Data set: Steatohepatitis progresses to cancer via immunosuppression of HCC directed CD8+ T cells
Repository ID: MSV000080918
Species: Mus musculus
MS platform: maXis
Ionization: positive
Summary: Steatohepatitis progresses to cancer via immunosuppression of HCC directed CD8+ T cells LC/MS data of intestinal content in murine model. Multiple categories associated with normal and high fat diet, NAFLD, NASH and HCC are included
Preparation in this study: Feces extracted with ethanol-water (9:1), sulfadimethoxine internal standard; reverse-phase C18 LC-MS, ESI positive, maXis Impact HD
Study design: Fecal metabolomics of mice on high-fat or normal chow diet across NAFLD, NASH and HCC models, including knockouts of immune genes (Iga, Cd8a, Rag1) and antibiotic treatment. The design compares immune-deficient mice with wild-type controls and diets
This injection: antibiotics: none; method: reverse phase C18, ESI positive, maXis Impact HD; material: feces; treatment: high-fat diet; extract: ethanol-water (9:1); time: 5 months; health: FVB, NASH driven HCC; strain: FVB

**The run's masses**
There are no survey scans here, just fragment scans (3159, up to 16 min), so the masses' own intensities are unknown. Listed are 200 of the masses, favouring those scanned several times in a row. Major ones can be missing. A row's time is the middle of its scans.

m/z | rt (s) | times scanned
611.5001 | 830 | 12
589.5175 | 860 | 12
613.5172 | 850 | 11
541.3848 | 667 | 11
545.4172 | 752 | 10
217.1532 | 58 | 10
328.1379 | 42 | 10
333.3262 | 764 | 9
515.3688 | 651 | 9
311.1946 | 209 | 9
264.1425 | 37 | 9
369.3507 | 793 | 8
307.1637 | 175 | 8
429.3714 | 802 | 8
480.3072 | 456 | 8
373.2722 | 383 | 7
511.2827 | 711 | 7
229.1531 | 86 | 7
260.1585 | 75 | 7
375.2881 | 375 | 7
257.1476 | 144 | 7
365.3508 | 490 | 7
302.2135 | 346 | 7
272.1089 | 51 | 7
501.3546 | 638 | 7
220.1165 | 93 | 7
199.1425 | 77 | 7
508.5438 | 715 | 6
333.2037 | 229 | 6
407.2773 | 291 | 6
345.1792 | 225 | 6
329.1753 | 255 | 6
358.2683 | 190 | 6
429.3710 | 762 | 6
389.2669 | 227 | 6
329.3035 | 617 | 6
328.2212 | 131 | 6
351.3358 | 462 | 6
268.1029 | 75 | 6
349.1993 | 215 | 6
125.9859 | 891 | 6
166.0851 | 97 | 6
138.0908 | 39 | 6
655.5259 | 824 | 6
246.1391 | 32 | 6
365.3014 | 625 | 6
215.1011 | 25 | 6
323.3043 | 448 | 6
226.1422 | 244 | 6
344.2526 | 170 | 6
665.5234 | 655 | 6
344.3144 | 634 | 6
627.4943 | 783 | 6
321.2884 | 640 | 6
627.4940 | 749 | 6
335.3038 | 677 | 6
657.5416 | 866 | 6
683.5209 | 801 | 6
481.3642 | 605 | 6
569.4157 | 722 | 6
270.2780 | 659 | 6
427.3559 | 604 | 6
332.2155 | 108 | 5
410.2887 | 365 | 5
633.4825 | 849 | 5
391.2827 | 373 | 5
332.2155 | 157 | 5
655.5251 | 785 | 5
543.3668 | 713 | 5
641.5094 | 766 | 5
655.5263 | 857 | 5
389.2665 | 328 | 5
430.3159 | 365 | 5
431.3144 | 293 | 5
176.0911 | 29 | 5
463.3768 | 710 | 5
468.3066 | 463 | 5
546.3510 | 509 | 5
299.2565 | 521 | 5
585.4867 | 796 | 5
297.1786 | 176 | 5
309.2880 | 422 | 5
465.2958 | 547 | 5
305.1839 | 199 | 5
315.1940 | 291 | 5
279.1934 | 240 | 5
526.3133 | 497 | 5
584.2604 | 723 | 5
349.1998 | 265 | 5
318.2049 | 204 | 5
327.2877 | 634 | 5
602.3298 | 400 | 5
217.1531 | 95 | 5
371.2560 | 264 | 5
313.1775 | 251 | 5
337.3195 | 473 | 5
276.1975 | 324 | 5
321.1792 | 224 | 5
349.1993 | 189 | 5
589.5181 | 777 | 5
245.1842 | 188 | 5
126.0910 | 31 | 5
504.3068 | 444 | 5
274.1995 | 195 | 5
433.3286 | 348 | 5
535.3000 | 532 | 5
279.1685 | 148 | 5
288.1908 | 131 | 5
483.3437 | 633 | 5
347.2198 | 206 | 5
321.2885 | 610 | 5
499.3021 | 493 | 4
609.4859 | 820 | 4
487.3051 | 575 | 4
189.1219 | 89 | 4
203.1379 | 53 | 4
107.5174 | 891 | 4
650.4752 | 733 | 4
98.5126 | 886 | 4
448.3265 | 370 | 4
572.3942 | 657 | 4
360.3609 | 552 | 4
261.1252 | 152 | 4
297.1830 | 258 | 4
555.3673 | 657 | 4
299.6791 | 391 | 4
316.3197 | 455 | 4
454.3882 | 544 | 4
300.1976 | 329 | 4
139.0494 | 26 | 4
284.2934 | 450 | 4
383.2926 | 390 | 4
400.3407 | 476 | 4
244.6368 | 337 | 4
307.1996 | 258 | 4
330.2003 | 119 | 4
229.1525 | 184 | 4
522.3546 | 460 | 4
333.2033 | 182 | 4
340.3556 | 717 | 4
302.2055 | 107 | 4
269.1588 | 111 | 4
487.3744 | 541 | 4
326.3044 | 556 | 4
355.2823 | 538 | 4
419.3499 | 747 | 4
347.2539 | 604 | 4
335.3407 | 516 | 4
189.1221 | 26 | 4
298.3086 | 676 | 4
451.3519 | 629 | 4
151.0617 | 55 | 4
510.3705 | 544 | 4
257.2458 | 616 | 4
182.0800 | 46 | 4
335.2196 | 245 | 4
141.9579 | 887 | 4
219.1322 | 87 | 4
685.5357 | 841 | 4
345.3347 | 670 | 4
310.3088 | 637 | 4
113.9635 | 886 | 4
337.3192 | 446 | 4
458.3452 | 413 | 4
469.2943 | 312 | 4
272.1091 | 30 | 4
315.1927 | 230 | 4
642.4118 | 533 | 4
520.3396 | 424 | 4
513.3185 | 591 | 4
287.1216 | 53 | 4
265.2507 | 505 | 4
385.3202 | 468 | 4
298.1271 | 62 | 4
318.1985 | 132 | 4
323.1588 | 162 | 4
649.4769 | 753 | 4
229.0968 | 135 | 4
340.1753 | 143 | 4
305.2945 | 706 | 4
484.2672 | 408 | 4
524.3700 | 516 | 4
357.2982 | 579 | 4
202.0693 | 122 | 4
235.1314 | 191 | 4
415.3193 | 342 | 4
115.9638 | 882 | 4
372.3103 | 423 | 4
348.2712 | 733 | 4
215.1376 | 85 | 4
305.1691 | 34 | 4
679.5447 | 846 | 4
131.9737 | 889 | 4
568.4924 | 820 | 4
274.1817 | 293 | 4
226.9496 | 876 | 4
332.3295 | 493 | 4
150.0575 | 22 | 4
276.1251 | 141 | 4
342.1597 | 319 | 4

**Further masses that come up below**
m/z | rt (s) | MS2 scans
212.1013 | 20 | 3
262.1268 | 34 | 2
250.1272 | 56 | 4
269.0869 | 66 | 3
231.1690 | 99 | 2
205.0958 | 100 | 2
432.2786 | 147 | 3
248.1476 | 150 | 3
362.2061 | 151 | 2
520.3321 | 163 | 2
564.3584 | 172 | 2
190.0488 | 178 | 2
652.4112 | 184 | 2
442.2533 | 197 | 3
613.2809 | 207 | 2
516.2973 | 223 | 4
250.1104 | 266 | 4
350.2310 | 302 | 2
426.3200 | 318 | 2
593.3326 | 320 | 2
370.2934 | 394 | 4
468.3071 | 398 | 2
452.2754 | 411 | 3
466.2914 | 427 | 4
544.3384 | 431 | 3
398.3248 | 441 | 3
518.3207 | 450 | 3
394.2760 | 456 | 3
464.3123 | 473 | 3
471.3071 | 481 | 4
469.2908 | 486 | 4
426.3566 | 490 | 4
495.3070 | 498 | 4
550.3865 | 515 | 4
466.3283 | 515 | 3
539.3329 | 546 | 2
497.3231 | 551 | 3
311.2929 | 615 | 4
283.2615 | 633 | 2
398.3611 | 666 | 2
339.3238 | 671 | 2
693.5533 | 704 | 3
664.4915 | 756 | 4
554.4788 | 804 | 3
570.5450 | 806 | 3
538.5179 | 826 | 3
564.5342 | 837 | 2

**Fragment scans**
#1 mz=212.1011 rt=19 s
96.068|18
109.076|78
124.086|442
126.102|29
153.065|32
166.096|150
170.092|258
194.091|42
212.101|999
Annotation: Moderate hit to N-Acetyl-3-methylhistidine, CC(=O)NC(Cc1cncn1C)C(=O)O; C9H13N3O3 as [M+H]+. The formula is firmer than the structure.

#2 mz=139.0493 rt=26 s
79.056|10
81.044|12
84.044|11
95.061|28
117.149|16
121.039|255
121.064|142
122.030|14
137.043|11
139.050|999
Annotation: Tentatively Urocanic acid, O=C(O)C=Cc1cnc[nH]1 (C6H6N2O2, [M+H]+).
Structure candidates for C6H6N2O2 [M+H]+, most likely first: 0.61 Urocanic acid, O=C(O)C=Cc1cnc[nH]1 | 0.39 other

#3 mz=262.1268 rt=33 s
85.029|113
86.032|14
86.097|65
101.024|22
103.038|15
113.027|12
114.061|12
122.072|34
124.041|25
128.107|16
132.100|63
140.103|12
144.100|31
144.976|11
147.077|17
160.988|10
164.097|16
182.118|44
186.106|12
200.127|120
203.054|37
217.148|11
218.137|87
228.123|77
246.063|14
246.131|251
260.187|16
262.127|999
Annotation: [M+H]+ of CAR 4:1;O2, C11H19NO6 (rule-based lipid annotation).

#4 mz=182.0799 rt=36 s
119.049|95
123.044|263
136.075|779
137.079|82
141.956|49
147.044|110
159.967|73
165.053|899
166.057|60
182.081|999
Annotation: Putatively Tyrosine (C9H11NO3, [M+H]+): NC(Cc1ccc(O)cc1)C(=O)O A positional isomer or stereoisomer could give the same spectrum.

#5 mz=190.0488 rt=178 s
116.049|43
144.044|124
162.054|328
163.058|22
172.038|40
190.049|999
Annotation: [M+H]+ of C10H7NO3. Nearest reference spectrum Kynurenic acid, O=C(O)c1cc(O)c2ccccc2n1; the fit is partial, so an isomer is as likely.

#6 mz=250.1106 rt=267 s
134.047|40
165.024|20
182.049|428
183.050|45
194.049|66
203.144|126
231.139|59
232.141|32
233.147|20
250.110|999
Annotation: Tentatively N-(3-methylbut-2-enyl)-2-methylsulfanyl-7H-purin-6-amine, CSc1nc(NCC=C(C)C)c2[nH]cnc2n1 (C11H15N5S, [M+H]+).
Structure candidates for C11H15N5S [M+H]+, most likely first: 0.58 N-(3-methylbut-2-enyl)-2-methylsulfanyl-7H-purin-6-amine, CSc1nc(NCC=C(C)C)c2[nH]cnc2n1 | 0.42 other

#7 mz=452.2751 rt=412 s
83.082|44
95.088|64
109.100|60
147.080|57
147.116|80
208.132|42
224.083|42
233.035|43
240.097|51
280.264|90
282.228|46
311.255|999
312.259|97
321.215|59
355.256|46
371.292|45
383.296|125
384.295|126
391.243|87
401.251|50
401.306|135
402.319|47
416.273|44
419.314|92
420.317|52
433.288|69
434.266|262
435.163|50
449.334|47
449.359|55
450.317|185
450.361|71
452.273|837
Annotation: Level 3: LPE 16:1 | C21H42NO7P | [M+H]+. The chain is known only by its carbons and double bonds.

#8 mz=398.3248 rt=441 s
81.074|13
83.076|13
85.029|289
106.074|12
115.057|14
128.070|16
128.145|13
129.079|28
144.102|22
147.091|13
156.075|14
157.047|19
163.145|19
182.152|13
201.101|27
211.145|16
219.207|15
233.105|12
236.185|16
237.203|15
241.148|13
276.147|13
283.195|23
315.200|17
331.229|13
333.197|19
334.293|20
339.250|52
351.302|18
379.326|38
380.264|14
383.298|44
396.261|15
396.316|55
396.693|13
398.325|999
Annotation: [M+H]+ of CAR 16:1, C23H43NO4 (rule-based lipid annotation).

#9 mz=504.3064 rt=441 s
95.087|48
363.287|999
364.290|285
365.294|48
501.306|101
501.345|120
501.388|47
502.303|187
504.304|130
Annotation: Fragments are those of a lysophosphatidylethanolamine. Mass fits LPE 20:3, C25H46NO7P, as [M+H]+. The chain is known only by its carbons and double bonds.

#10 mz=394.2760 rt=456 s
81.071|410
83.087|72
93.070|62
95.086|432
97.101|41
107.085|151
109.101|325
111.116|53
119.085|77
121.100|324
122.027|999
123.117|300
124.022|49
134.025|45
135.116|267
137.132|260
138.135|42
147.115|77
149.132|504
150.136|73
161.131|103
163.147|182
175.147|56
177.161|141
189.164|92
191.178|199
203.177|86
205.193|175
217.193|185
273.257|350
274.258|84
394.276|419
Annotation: Tentatively S-geranylgeranyl-cysteine, CC(C)=CCCC(C)=CCCC(C)=CCCC(C)=CCSCC(N)C(=O)O (C23H39NO2S, [M+H]+). Class: Prenol lipids.
Structure candidates for C23H39NO2S [M+H]+, most likely first: 0.56 S-geranylgeranyl-cysteine, CC(C)=CCCC(C)=CCCC(C)=CCCC(C)=CCSCC(N)C(=O)O | 0.06 CC(C)=CCCC(C)=CCC(C=C(C)CCC=C(C)C)SCC(N)C(=O)O | 0.05 CC(C)=CCCC(C)=CCCC(C)=CCCC(C)=CCNC(CS)C(=O)O | 0.03 CC(C)=CCCC(C)=CCCC(C)=CCCC(C)=CCOC(=O)C(N)CS | 0.30 other

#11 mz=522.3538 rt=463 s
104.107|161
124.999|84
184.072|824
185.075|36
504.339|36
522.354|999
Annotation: LPC 18:1, C26H52NO7P, [M+H]+; lysophosphatidylcholine by its class-specific fragments.

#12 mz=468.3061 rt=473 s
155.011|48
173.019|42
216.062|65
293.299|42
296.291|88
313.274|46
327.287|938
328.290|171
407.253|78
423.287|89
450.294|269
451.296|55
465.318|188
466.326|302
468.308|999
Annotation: Lipid: LPE 17:0 (C22H46NO7P, [M+H]+). Branching and the place of the chain on the backbone are not determined.

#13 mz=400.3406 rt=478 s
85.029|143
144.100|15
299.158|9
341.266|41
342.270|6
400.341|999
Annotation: [M+H]+ of CAR 16:0, C23H45NO4 (rule-based lipid annotation).

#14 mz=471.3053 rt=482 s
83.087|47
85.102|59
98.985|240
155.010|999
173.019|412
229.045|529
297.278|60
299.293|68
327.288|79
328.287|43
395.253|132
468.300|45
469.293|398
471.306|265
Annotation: A weak lead: LPG O-16:0, C22H47O8P, [M+H]+.

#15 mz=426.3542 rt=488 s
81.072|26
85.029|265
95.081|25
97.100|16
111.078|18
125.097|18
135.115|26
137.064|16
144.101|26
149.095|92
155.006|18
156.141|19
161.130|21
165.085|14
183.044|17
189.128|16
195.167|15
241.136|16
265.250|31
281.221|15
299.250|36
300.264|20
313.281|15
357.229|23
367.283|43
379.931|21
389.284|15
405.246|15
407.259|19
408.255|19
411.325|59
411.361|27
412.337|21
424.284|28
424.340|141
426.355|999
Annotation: Lipid: CAR 18:1 (C25H47NO4, [M+H]+). Double-bond position and branching are not determined.

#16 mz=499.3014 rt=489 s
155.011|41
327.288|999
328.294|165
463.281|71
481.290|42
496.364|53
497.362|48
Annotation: A weak lead: LPG 17:0, C23H47O9P, [M+H]+.

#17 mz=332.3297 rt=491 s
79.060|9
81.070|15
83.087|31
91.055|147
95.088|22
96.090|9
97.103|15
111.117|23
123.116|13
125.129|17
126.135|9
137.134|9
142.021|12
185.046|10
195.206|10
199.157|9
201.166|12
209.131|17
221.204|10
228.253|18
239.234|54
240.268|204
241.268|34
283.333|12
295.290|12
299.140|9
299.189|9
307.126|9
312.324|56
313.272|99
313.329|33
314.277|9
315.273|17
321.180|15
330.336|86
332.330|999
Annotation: Likely Benzyl-dimethyl-tetradecylammonium, CCCCCCCCCCCCCC[N+](C)(C)Cc1ccccc1 or a close isomer (C23H42N, [M]+).

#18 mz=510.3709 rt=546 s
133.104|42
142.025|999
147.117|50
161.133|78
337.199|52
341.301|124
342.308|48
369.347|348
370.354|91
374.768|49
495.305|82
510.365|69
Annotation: Likely CC(C)CCCC(C)C1CCC2C3CC=C4CC(OP(=O)(O)OCCN)CCC4(C)C3CCC12C or a close isomer (C29H52NO4P, [M+H]+).
Structure candidates for C29H52NO4P [M+H]+, most likely first: 0.34 CC(C)CCCC(C)C1CCC2C3CC=C4CC(OP(=O)(O)OCCN)CCC4(C)C3CCC12C | 0.66 other

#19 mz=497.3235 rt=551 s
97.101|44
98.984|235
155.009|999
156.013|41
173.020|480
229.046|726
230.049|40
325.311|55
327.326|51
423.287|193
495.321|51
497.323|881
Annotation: [M+H]+ of LPG O-18:1, C24H49O8P.

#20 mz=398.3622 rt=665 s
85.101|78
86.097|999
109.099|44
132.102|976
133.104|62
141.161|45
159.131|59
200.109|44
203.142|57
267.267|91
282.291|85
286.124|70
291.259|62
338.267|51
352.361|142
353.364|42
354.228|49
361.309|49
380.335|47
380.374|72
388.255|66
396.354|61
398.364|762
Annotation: [M+H]+ of C24H47NO3; a weak lead is 4-methyl-2-(octadecanoylamino)pentanoic acid, CCCCCCCCCCCCCCCCCC(=O)NC(CC(C)C)C(=O)O or something close to it. This scan alone may not settle the call.
Structure candidates for C24H47NO3 [M+H]+, most likely first: 0.32 4-methyl-2-(octadecanoylamino)pentanoic acid, CCCCCCCCCCCCCCCCCC(=O)NC(CC(C)C)C(=O)O | 0.05 2-(octadecanoylamino)hexanoic acid, CCCCCCCCCCCCCCCCCC(=O)NC(CCCC)C(=O)O | 0.63 other

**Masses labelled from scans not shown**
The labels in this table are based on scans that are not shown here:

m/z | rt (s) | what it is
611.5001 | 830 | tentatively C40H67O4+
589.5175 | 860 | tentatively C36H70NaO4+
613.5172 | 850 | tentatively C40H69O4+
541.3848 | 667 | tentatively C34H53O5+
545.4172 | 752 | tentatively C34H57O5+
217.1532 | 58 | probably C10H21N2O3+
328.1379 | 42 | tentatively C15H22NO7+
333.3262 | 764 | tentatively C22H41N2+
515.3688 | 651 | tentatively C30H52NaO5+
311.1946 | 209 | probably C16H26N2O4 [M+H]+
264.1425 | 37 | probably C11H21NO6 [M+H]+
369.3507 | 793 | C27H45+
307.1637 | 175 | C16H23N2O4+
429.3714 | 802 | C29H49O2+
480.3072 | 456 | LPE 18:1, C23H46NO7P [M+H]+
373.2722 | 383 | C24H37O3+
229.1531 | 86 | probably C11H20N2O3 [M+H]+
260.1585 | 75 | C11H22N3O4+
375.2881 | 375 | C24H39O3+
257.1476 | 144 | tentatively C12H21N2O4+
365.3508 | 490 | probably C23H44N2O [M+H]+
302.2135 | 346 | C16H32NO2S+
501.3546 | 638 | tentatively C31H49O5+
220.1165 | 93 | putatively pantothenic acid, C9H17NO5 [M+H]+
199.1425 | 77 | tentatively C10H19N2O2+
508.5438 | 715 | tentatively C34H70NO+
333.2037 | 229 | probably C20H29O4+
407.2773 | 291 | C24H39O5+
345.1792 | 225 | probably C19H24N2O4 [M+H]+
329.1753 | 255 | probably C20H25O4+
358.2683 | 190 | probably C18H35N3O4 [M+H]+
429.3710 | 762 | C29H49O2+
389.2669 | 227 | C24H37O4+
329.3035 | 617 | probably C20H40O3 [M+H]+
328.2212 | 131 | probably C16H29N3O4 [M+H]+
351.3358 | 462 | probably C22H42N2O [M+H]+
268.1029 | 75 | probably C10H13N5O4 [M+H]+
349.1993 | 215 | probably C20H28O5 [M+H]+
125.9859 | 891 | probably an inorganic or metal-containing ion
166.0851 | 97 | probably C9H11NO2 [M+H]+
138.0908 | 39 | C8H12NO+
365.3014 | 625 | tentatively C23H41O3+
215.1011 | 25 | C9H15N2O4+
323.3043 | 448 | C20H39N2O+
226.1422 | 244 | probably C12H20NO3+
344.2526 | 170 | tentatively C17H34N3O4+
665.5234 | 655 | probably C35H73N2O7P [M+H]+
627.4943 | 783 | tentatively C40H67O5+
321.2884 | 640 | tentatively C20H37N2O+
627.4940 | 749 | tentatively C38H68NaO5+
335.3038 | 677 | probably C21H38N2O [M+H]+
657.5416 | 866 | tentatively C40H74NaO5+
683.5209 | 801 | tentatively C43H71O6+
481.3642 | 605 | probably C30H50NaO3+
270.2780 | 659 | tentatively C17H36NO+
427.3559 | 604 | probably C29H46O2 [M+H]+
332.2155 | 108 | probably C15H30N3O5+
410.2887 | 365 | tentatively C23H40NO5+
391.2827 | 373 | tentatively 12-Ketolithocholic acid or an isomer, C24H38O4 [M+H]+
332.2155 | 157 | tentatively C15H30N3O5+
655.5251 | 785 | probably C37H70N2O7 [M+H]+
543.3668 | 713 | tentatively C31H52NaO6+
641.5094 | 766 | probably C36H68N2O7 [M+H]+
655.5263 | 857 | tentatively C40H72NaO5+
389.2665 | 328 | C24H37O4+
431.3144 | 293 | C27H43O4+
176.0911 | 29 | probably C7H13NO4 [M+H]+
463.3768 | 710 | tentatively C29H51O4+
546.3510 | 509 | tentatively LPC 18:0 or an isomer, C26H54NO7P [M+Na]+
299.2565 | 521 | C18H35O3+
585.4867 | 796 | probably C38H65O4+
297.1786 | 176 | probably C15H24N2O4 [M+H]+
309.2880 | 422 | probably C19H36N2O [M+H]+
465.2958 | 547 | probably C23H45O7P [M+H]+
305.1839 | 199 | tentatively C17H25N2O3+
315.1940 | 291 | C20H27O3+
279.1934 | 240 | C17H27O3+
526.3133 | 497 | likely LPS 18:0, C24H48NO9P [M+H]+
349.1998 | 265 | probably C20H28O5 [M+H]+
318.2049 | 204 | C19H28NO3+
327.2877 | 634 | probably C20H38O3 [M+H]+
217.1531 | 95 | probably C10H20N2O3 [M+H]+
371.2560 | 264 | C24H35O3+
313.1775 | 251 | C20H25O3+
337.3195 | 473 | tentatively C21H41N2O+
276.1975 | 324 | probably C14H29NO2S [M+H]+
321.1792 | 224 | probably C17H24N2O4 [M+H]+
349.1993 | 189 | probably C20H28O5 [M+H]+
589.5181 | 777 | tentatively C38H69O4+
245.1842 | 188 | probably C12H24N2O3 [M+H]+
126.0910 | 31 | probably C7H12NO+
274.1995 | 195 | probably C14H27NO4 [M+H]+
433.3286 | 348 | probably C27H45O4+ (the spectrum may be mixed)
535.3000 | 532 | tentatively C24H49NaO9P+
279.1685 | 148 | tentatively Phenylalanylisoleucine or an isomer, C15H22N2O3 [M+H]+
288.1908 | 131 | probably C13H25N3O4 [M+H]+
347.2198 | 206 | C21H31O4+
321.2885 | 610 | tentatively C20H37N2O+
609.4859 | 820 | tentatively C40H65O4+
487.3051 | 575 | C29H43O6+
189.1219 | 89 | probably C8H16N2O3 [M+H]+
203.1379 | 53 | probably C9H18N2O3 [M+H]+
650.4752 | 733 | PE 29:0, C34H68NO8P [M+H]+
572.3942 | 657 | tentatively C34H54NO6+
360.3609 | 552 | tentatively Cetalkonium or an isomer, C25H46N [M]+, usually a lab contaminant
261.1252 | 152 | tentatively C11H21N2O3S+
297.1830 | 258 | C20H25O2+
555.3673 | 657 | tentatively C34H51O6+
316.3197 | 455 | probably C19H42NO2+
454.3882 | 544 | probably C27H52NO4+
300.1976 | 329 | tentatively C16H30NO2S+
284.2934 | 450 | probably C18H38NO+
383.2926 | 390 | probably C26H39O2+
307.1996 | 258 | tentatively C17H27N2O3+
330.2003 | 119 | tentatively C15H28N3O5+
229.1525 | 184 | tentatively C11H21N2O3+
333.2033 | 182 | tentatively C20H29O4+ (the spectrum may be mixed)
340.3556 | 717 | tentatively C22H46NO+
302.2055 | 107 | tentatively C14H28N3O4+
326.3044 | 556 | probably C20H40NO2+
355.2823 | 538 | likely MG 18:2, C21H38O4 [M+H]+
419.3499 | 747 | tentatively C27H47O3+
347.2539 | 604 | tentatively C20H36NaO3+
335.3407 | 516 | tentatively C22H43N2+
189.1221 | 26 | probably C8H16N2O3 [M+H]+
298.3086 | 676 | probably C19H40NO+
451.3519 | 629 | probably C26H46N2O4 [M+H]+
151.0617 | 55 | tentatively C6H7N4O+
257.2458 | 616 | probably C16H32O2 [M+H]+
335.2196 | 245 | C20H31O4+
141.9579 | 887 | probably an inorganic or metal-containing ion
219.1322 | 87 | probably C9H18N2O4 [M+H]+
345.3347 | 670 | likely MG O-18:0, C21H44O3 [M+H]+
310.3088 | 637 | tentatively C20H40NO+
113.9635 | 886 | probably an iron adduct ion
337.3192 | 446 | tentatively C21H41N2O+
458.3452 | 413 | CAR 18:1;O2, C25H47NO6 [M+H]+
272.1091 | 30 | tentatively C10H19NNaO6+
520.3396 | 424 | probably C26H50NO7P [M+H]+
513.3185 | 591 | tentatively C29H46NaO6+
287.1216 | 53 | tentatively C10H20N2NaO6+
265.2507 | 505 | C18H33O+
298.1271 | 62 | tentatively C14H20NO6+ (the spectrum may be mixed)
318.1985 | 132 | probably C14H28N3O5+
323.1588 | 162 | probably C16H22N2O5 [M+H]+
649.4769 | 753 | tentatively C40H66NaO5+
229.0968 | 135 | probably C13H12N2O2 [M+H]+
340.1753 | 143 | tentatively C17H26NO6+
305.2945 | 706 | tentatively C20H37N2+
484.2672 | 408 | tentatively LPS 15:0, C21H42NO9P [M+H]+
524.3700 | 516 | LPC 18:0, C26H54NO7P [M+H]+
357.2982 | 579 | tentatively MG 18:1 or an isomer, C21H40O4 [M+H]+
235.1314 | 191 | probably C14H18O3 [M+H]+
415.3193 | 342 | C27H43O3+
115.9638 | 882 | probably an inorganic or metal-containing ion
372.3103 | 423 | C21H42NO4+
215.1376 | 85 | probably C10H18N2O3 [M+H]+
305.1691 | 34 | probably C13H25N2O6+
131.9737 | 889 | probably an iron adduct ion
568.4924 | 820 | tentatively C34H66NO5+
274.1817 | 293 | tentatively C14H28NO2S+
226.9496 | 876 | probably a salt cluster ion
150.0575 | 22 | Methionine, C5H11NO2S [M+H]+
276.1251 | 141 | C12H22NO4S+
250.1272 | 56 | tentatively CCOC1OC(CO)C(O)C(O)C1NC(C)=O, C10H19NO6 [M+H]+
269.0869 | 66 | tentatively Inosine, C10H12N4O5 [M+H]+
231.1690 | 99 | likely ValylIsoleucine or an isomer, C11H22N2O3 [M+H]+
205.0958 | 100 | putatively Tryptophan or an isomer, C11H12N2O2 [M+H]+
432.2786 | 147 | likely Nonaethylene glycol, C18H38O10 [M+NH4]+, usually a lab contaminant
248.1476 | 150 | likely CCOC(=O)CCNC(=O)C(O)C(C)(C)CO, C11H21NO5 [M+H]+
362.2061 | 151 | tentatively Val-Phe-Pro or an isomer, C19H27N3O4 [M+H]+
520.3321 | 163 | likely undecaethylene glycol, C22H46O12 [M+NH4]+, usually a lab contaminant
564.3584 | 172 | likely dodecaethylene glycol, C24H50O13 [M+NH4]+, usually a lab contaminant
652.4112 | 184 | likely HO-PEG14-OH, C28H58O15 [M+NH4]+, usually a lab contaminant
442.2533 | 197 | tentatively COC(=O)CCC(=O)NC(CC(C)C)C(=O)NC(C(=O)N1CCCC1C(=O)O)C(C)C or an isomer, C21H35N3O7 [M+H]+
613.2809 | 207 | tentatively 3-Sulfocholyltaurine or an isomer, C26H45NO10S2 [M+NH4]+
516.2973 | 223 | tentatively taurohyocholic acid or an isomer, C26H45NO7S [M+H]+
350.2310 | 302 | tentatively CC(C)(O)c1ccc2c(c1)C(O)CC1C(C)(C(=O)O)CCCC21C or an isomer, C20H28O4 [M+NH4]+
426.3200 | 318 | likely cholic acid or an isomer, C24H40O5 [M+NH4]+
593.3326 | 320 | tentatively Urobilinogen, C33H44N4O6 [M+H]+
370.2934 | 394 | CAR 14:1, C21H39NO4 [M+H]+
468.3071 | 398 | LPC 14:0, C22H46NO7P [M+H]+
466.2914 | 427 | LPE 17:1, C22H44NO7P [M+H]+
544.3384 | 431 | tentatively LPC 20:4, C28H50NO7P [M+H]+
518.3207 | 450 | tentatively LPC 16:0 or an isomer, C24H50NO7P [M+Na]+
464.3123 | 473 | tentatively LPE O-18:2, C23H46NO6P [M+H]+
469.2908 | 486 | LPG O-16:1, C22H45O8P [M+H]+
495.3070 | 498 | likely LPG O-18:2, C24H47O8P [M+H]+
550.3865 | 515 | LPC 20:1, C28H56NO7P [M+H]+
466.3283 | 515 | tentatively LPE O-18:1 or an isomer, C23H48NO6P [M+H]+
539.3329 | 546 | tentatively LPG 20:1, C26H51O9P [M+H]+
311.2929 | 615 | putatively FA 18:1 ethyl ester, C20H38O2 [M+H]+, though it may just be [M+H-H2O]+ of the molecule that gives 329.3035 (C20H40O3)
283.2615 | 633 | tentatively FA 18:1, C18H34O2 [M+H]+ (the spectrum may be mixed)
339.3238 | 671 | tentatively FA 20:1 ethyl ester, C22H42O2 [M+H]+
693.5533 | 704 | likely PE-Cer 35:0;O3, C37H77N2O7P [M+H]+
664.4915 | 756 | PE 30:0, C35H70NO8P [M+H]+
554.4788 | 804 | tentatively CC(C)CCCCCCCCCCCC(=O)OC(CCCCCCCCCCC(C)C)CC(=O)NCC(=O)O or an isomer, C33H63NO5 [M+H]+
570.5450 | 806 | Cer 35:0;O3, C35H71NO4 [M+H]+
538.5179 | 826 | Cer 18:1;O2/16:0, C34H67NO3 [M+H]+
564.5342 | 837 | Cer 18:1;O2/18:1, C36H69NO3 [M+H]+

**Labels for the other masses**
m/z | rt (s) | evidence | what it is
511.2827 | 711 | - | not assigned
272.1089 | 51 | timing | probably [M+Na]+ of the molecule that gives 250.1272 (tentatively CCOC1OC(CO)C(O)C(O)C1NC(C)=O)
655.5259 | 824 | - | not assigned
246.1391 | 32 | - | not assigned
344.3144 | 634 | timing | probably [M+NH4]+ of the molecule that gives 327.2877 (C20H38O3)
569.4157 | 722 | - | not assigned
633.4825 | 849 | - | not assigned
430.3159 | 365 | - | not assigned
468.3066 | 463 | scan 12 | LPE 17:0, C22H46NO7P [M+H]+
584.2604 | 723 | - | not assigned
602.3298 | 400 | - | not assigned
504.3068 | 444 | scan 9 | LPE 20:3, C25H46NO7P [M+H]+
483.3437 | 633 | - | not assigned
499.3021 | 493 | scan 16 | tentatively LPG 17:0, C23H47O9P [M+H]+
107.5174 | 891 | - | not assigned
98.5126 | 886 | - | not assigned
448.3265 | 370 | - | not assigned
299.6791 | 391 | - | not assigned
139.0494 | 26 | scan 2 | tentatively Urocanic acid, C6H6N2O2 [M+H]+
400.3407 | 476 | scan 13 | CAR 16:0, C23H45NO4 [M+H]+
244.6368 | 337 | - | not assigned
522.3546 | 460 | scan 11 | LPC 18:1, C26H52NO7P [M+H]+
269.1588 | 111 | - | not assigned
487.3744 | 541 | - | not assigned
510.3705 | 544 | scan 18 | likely CC(C)CCCC(C)C1CCC2C3CC=C4CC(OP(=O)(O)OCCN)CCC4(C)C3CCC12C or an isomer, C29H52NO4P [M+H]+
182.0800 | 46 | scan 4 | putatively Tyrosine, C9H11NO3 [M+H]+
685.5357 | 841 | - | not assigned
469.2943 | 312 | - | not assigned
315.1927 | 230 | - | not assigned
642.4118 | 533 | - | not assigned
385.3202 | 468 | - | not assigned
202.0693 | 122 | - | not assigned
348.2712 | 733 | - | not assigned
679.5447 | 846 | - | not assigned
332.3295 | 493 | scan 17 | likely Benzyl-dimethyl-tetradecylammonium or an isomer, C23H42N [M]+, usually a lab contaminant
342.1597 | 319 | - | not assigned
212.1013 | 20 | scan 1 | tentatively N-Acetyl-3-methylhistidine or an isomer, C9H13N3O3 [M+H]+
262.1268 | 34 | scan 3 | CAR 4:1;O2, C11H19NO6 [M+H]+
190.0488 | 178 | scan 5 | tentatively Kynurenic acid or an isomer, C10H7NO3 [M+H]+
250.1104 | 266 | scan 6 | tentatively N-(3-methylbut-2-enyl)-2-methylsulfanyl-7H-purin-6-amine, C11H15N5S [M+H]+
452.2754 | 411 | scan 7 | LPE 16:1, C21H42NO7P [M+H]+
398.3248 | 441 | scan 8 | CAR 16:1, C23H43NO4 [M+H]+
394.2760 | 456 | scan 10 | tentatively S-geranylgeranyl-cysteine, C23H39NO2S [M+H]+
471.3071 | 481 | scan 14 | tentatively LPG O-16:0, C22H47O8P [M+H]+
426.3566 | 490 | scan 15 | CAR 18:1, C25H47NO4 [M+H]+
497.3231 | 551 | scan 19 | LPG O-18:1, C24H49O8P [M+H]+
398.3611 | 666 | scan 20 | tentatively 4-methyl-2-(octadecanoylamino)pentanoic acid or an isomer, C24H47NO3 [M+H]+

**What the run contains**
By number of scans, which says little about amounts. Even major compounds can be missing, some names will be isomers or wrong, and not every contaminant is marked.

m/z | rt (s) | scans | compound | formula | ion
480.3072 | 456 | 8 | LPE 18:1 | C23H46NO7P | [M+H]+
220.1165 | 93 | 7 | putatively pantothenic acid | C9H17NO5 | [M+H]+
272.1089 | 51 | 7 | tentatively CCOC1OC(CO)C(O)C(O)C1NC(C)=O | C10H19NO6 | probably [M+Na]+
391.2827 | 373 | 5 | tentatively 12-Ketolithocholic acid or an isomer | C24H38O4 | [M+H]+
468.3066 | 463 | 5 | LPE 17:0 | C22H46NO7P | [M+H]+
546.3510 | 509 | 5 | tentatively LPC 18:0 or an isomer | C26H54NO7P | [M+Na]+
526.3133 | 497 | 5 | likely LPS 18:0 | C24H48NO9P | [M+H]+
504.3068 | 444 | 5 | LPE 20:3 | C25H46NO7P | [M+H]+
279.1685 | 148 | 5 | tentatively Phenylalanylisoleucine or an isomer | C15H22N2O3 | [M+H]+
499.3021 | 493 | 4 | tentatively LPG 17:0 | C23H47O9P | [M+H]+
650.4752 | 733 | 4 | PE 29:0 | C34H68NO8P | [M+H]+
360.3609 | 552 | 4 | tentatively Cetalkonium or an isomer, usually a lab contaminant | C25H46N | [M]+
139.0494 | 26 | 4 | tentatively Urocanic acid | C6H6N2O2 | [M+H]+
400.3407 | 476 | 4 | CAR 16:0 | C23H45NO4 | [M+H]+
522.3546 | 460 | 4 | LPC 18:1 | C26H52NO7P | [M+H]+
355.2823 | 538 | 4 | likely MG 18:2 | C21H38O4 | [M+H]+
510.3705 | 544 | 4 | likely CC(C)CCCC(C)C1CCC2C3CC=C4CC(OP(=O)(O)OCCN)CCC4(C)C3CCC12C or an isomer | C29H52NO4P | [M+H]+
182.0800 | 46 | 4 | putatively Tyrosine | C9H11NO3 | [M+H]+
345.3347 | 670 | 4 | likely MG O-18:0 | C21H44O3 | [M+H]+
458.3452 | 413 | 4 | CAR 18:1;O2 | C25H47NO6 | [M+H]+
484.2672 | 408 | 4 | tentatively LPS 15:0 | C21H42NO9P | [M+H]+
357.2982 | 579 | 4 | tentatively MG 18:1 or an isomer | C21H40O4 | [M+H]+
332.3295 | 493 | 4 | likely Benzyl-dimethyl-tetradecylammonium or an isomer, usually a lab contaminant | C23H42N | [M]+
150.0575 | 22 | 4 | Methionine | C5H11NO2S | [M+H]+
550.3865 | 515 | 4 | LPC 20:1 | C28H56NO7P | [M+H]+
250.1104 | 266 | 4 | tentatively N-(3-methylbut-2-enyl)-2-methylsulfanyl-7H-purin-6-amine | C11H15N5S | [M+H]+
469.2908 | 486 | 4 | LPG O-16:1 | C22H45O8P | [M+H]+
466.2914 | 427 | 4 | LPE 17:1 | C22H44NO7P | [M+H]+
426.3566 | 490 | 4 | CAR 18:1 | C25H47NO4 | [M+H]+
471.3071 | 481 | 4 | tentatively LPG O-16:0 | C22H47O8P | [M+H]+
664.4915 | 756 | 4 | PE 30:0 | C35H70NO8P | [M+H]+
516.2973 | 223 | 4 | tentatively taurohyocholic acid or an isomer | C26H45NO7S | [M+H]+
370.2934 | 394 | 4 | CAR 14:1 | C21H39NO4 | [M+H]+
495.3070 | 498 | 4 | likely LPG O-18:2 | C24H47O8P | [M+H]+
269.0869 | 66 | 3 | tentatively Inosine | C10H12N4O5 | [M+H]+
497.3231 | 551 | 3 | LPG O-18:1 | C24H49O8P | [M+H]+
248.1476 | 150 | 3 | likely CCOC(=O)CCNC(=O)C(O)C(C)(C)CO | C11H21NO5 | [M+H]+
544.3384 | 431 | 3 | tentatively LPC 20:4 | C28H50NO7P | [M+H]+
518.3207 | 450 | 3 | tentatively LPC 16:0 or an isomer | C24H50NO7P | [M+Na]+
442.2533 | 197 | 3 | tentatively COC(=O)CCC(=O)NC(CC(C)C)C(=O)NC(C(=O)N1CCCC1C(=O)O)C(C)C or an isomer | C21H35N3O7 | [M+H]+
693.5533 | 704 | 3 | likely PE-Cer 35:0;O3 | C37H77N2O7P | [M+H]+
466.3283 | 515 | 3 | tentatively LPE O-18:1 or an isomer | C23H48NO6P | [M+H]+
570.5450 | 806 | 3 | Cer 35:0;O3 | C35H71NO4 | [M+H]+
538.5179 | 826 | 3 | Cer 18:1;O2/16:0 | C34H67NO3 | [M+H]+
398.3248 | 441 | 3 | CAR 16:1 | C23H43NO4 | [M+H]+
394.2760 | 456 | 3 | tentatively S-geranylgeranyl-cysteine | C23H39NO2S | [M+H]+
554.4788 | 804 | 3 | tentatively CC(C)CCCCCCCCCCCC(=O)OC(CCCCCCCCCCC(C)C)CC(=O)NCC(=O)O or an isomer | C33H63NO5 | [M+H]+
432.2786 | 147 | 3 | likely Nonaethylene glycol, usually a lab contaminant | C18H38O10 | [M+NH4]+
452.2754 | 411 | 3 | LPE 16:1 | C21H42NO7P | [M+H]+
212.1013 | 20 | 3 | tentatively N-Acetyl-3-methylhistidine or an isomer | C9H13N3O3 | [M+H]+
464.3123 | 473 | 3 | tentatively LPE O-18:2 | C23H46NO6P | [M+H]+
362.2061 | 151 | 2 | tentatively Val-Phe-Pro or an isomer | C19H27N3O4 | [M+H]+
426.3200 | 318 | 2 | likely cholic acid or an isomer | C24H40O5 | [M+NH4]+
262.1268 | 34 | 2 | CAR 4:1;O2 | C11H19NO6 | [M+H]+
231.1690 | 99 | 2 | likely ValylIsoleucine or an isomer | C11H22N2O3 | [M+H]+
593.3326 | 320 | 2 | tentatively Urobilinogen | C33H44N4O6 | [M+H]+
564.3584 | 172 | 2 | likely dodecaethylene glycol, usually a lab contaminant | C24H50O13 | [M+NH4]+
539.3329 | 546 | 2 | tentatively LPG 20:1 | C26H51O9P | [M+H]+
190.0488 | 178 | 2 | tentatively Kynurenic acid or an isomer | C10H7NO3 | [M+H]+
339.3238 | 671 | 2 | tentatively FA 20:1 ethyl ester | C22H42O2 | [M+H]+
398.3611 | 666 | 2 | tentatively 4-methyl-2-(octadecanoylamino)pentanoic acid or an isomer | C24H47NO3 | [M+H]+
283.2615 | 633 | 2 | tentatively FA 18:1 (the spectrum may be mixed) | C18H34O2 | [M+H]+
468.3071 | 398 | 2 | LPC 14:0 | C22H46NO7P | [M+H]+
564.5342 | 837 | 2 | Cer 18:1;O2/18:1 | C36H69NO3 | [M+H]+
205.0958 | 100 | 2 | putatively Tryptophan or an isomer | C11H12N2O2 | [M+H]+
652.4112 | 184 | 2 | likely HO-PEG14-OH, usually a lab contaminant | C28H58O15 | [M+NH4]+
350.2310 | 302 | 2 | tentatively CC(C)(O)c1ccc2c(c1)C(O)CC1C(C)(C(=O)O)CCCC21C or an isomer | C20H28O4 | [M+NH4]+
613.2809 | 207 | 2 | tentatively 3-Sulfocholyltaurine or an isomer | C26H45NO10S2 | [M+NH4]+
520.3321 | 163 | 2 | likely undecaethylene glycol, usually a lab contaminant | C22H46O12 | [M+NH4]+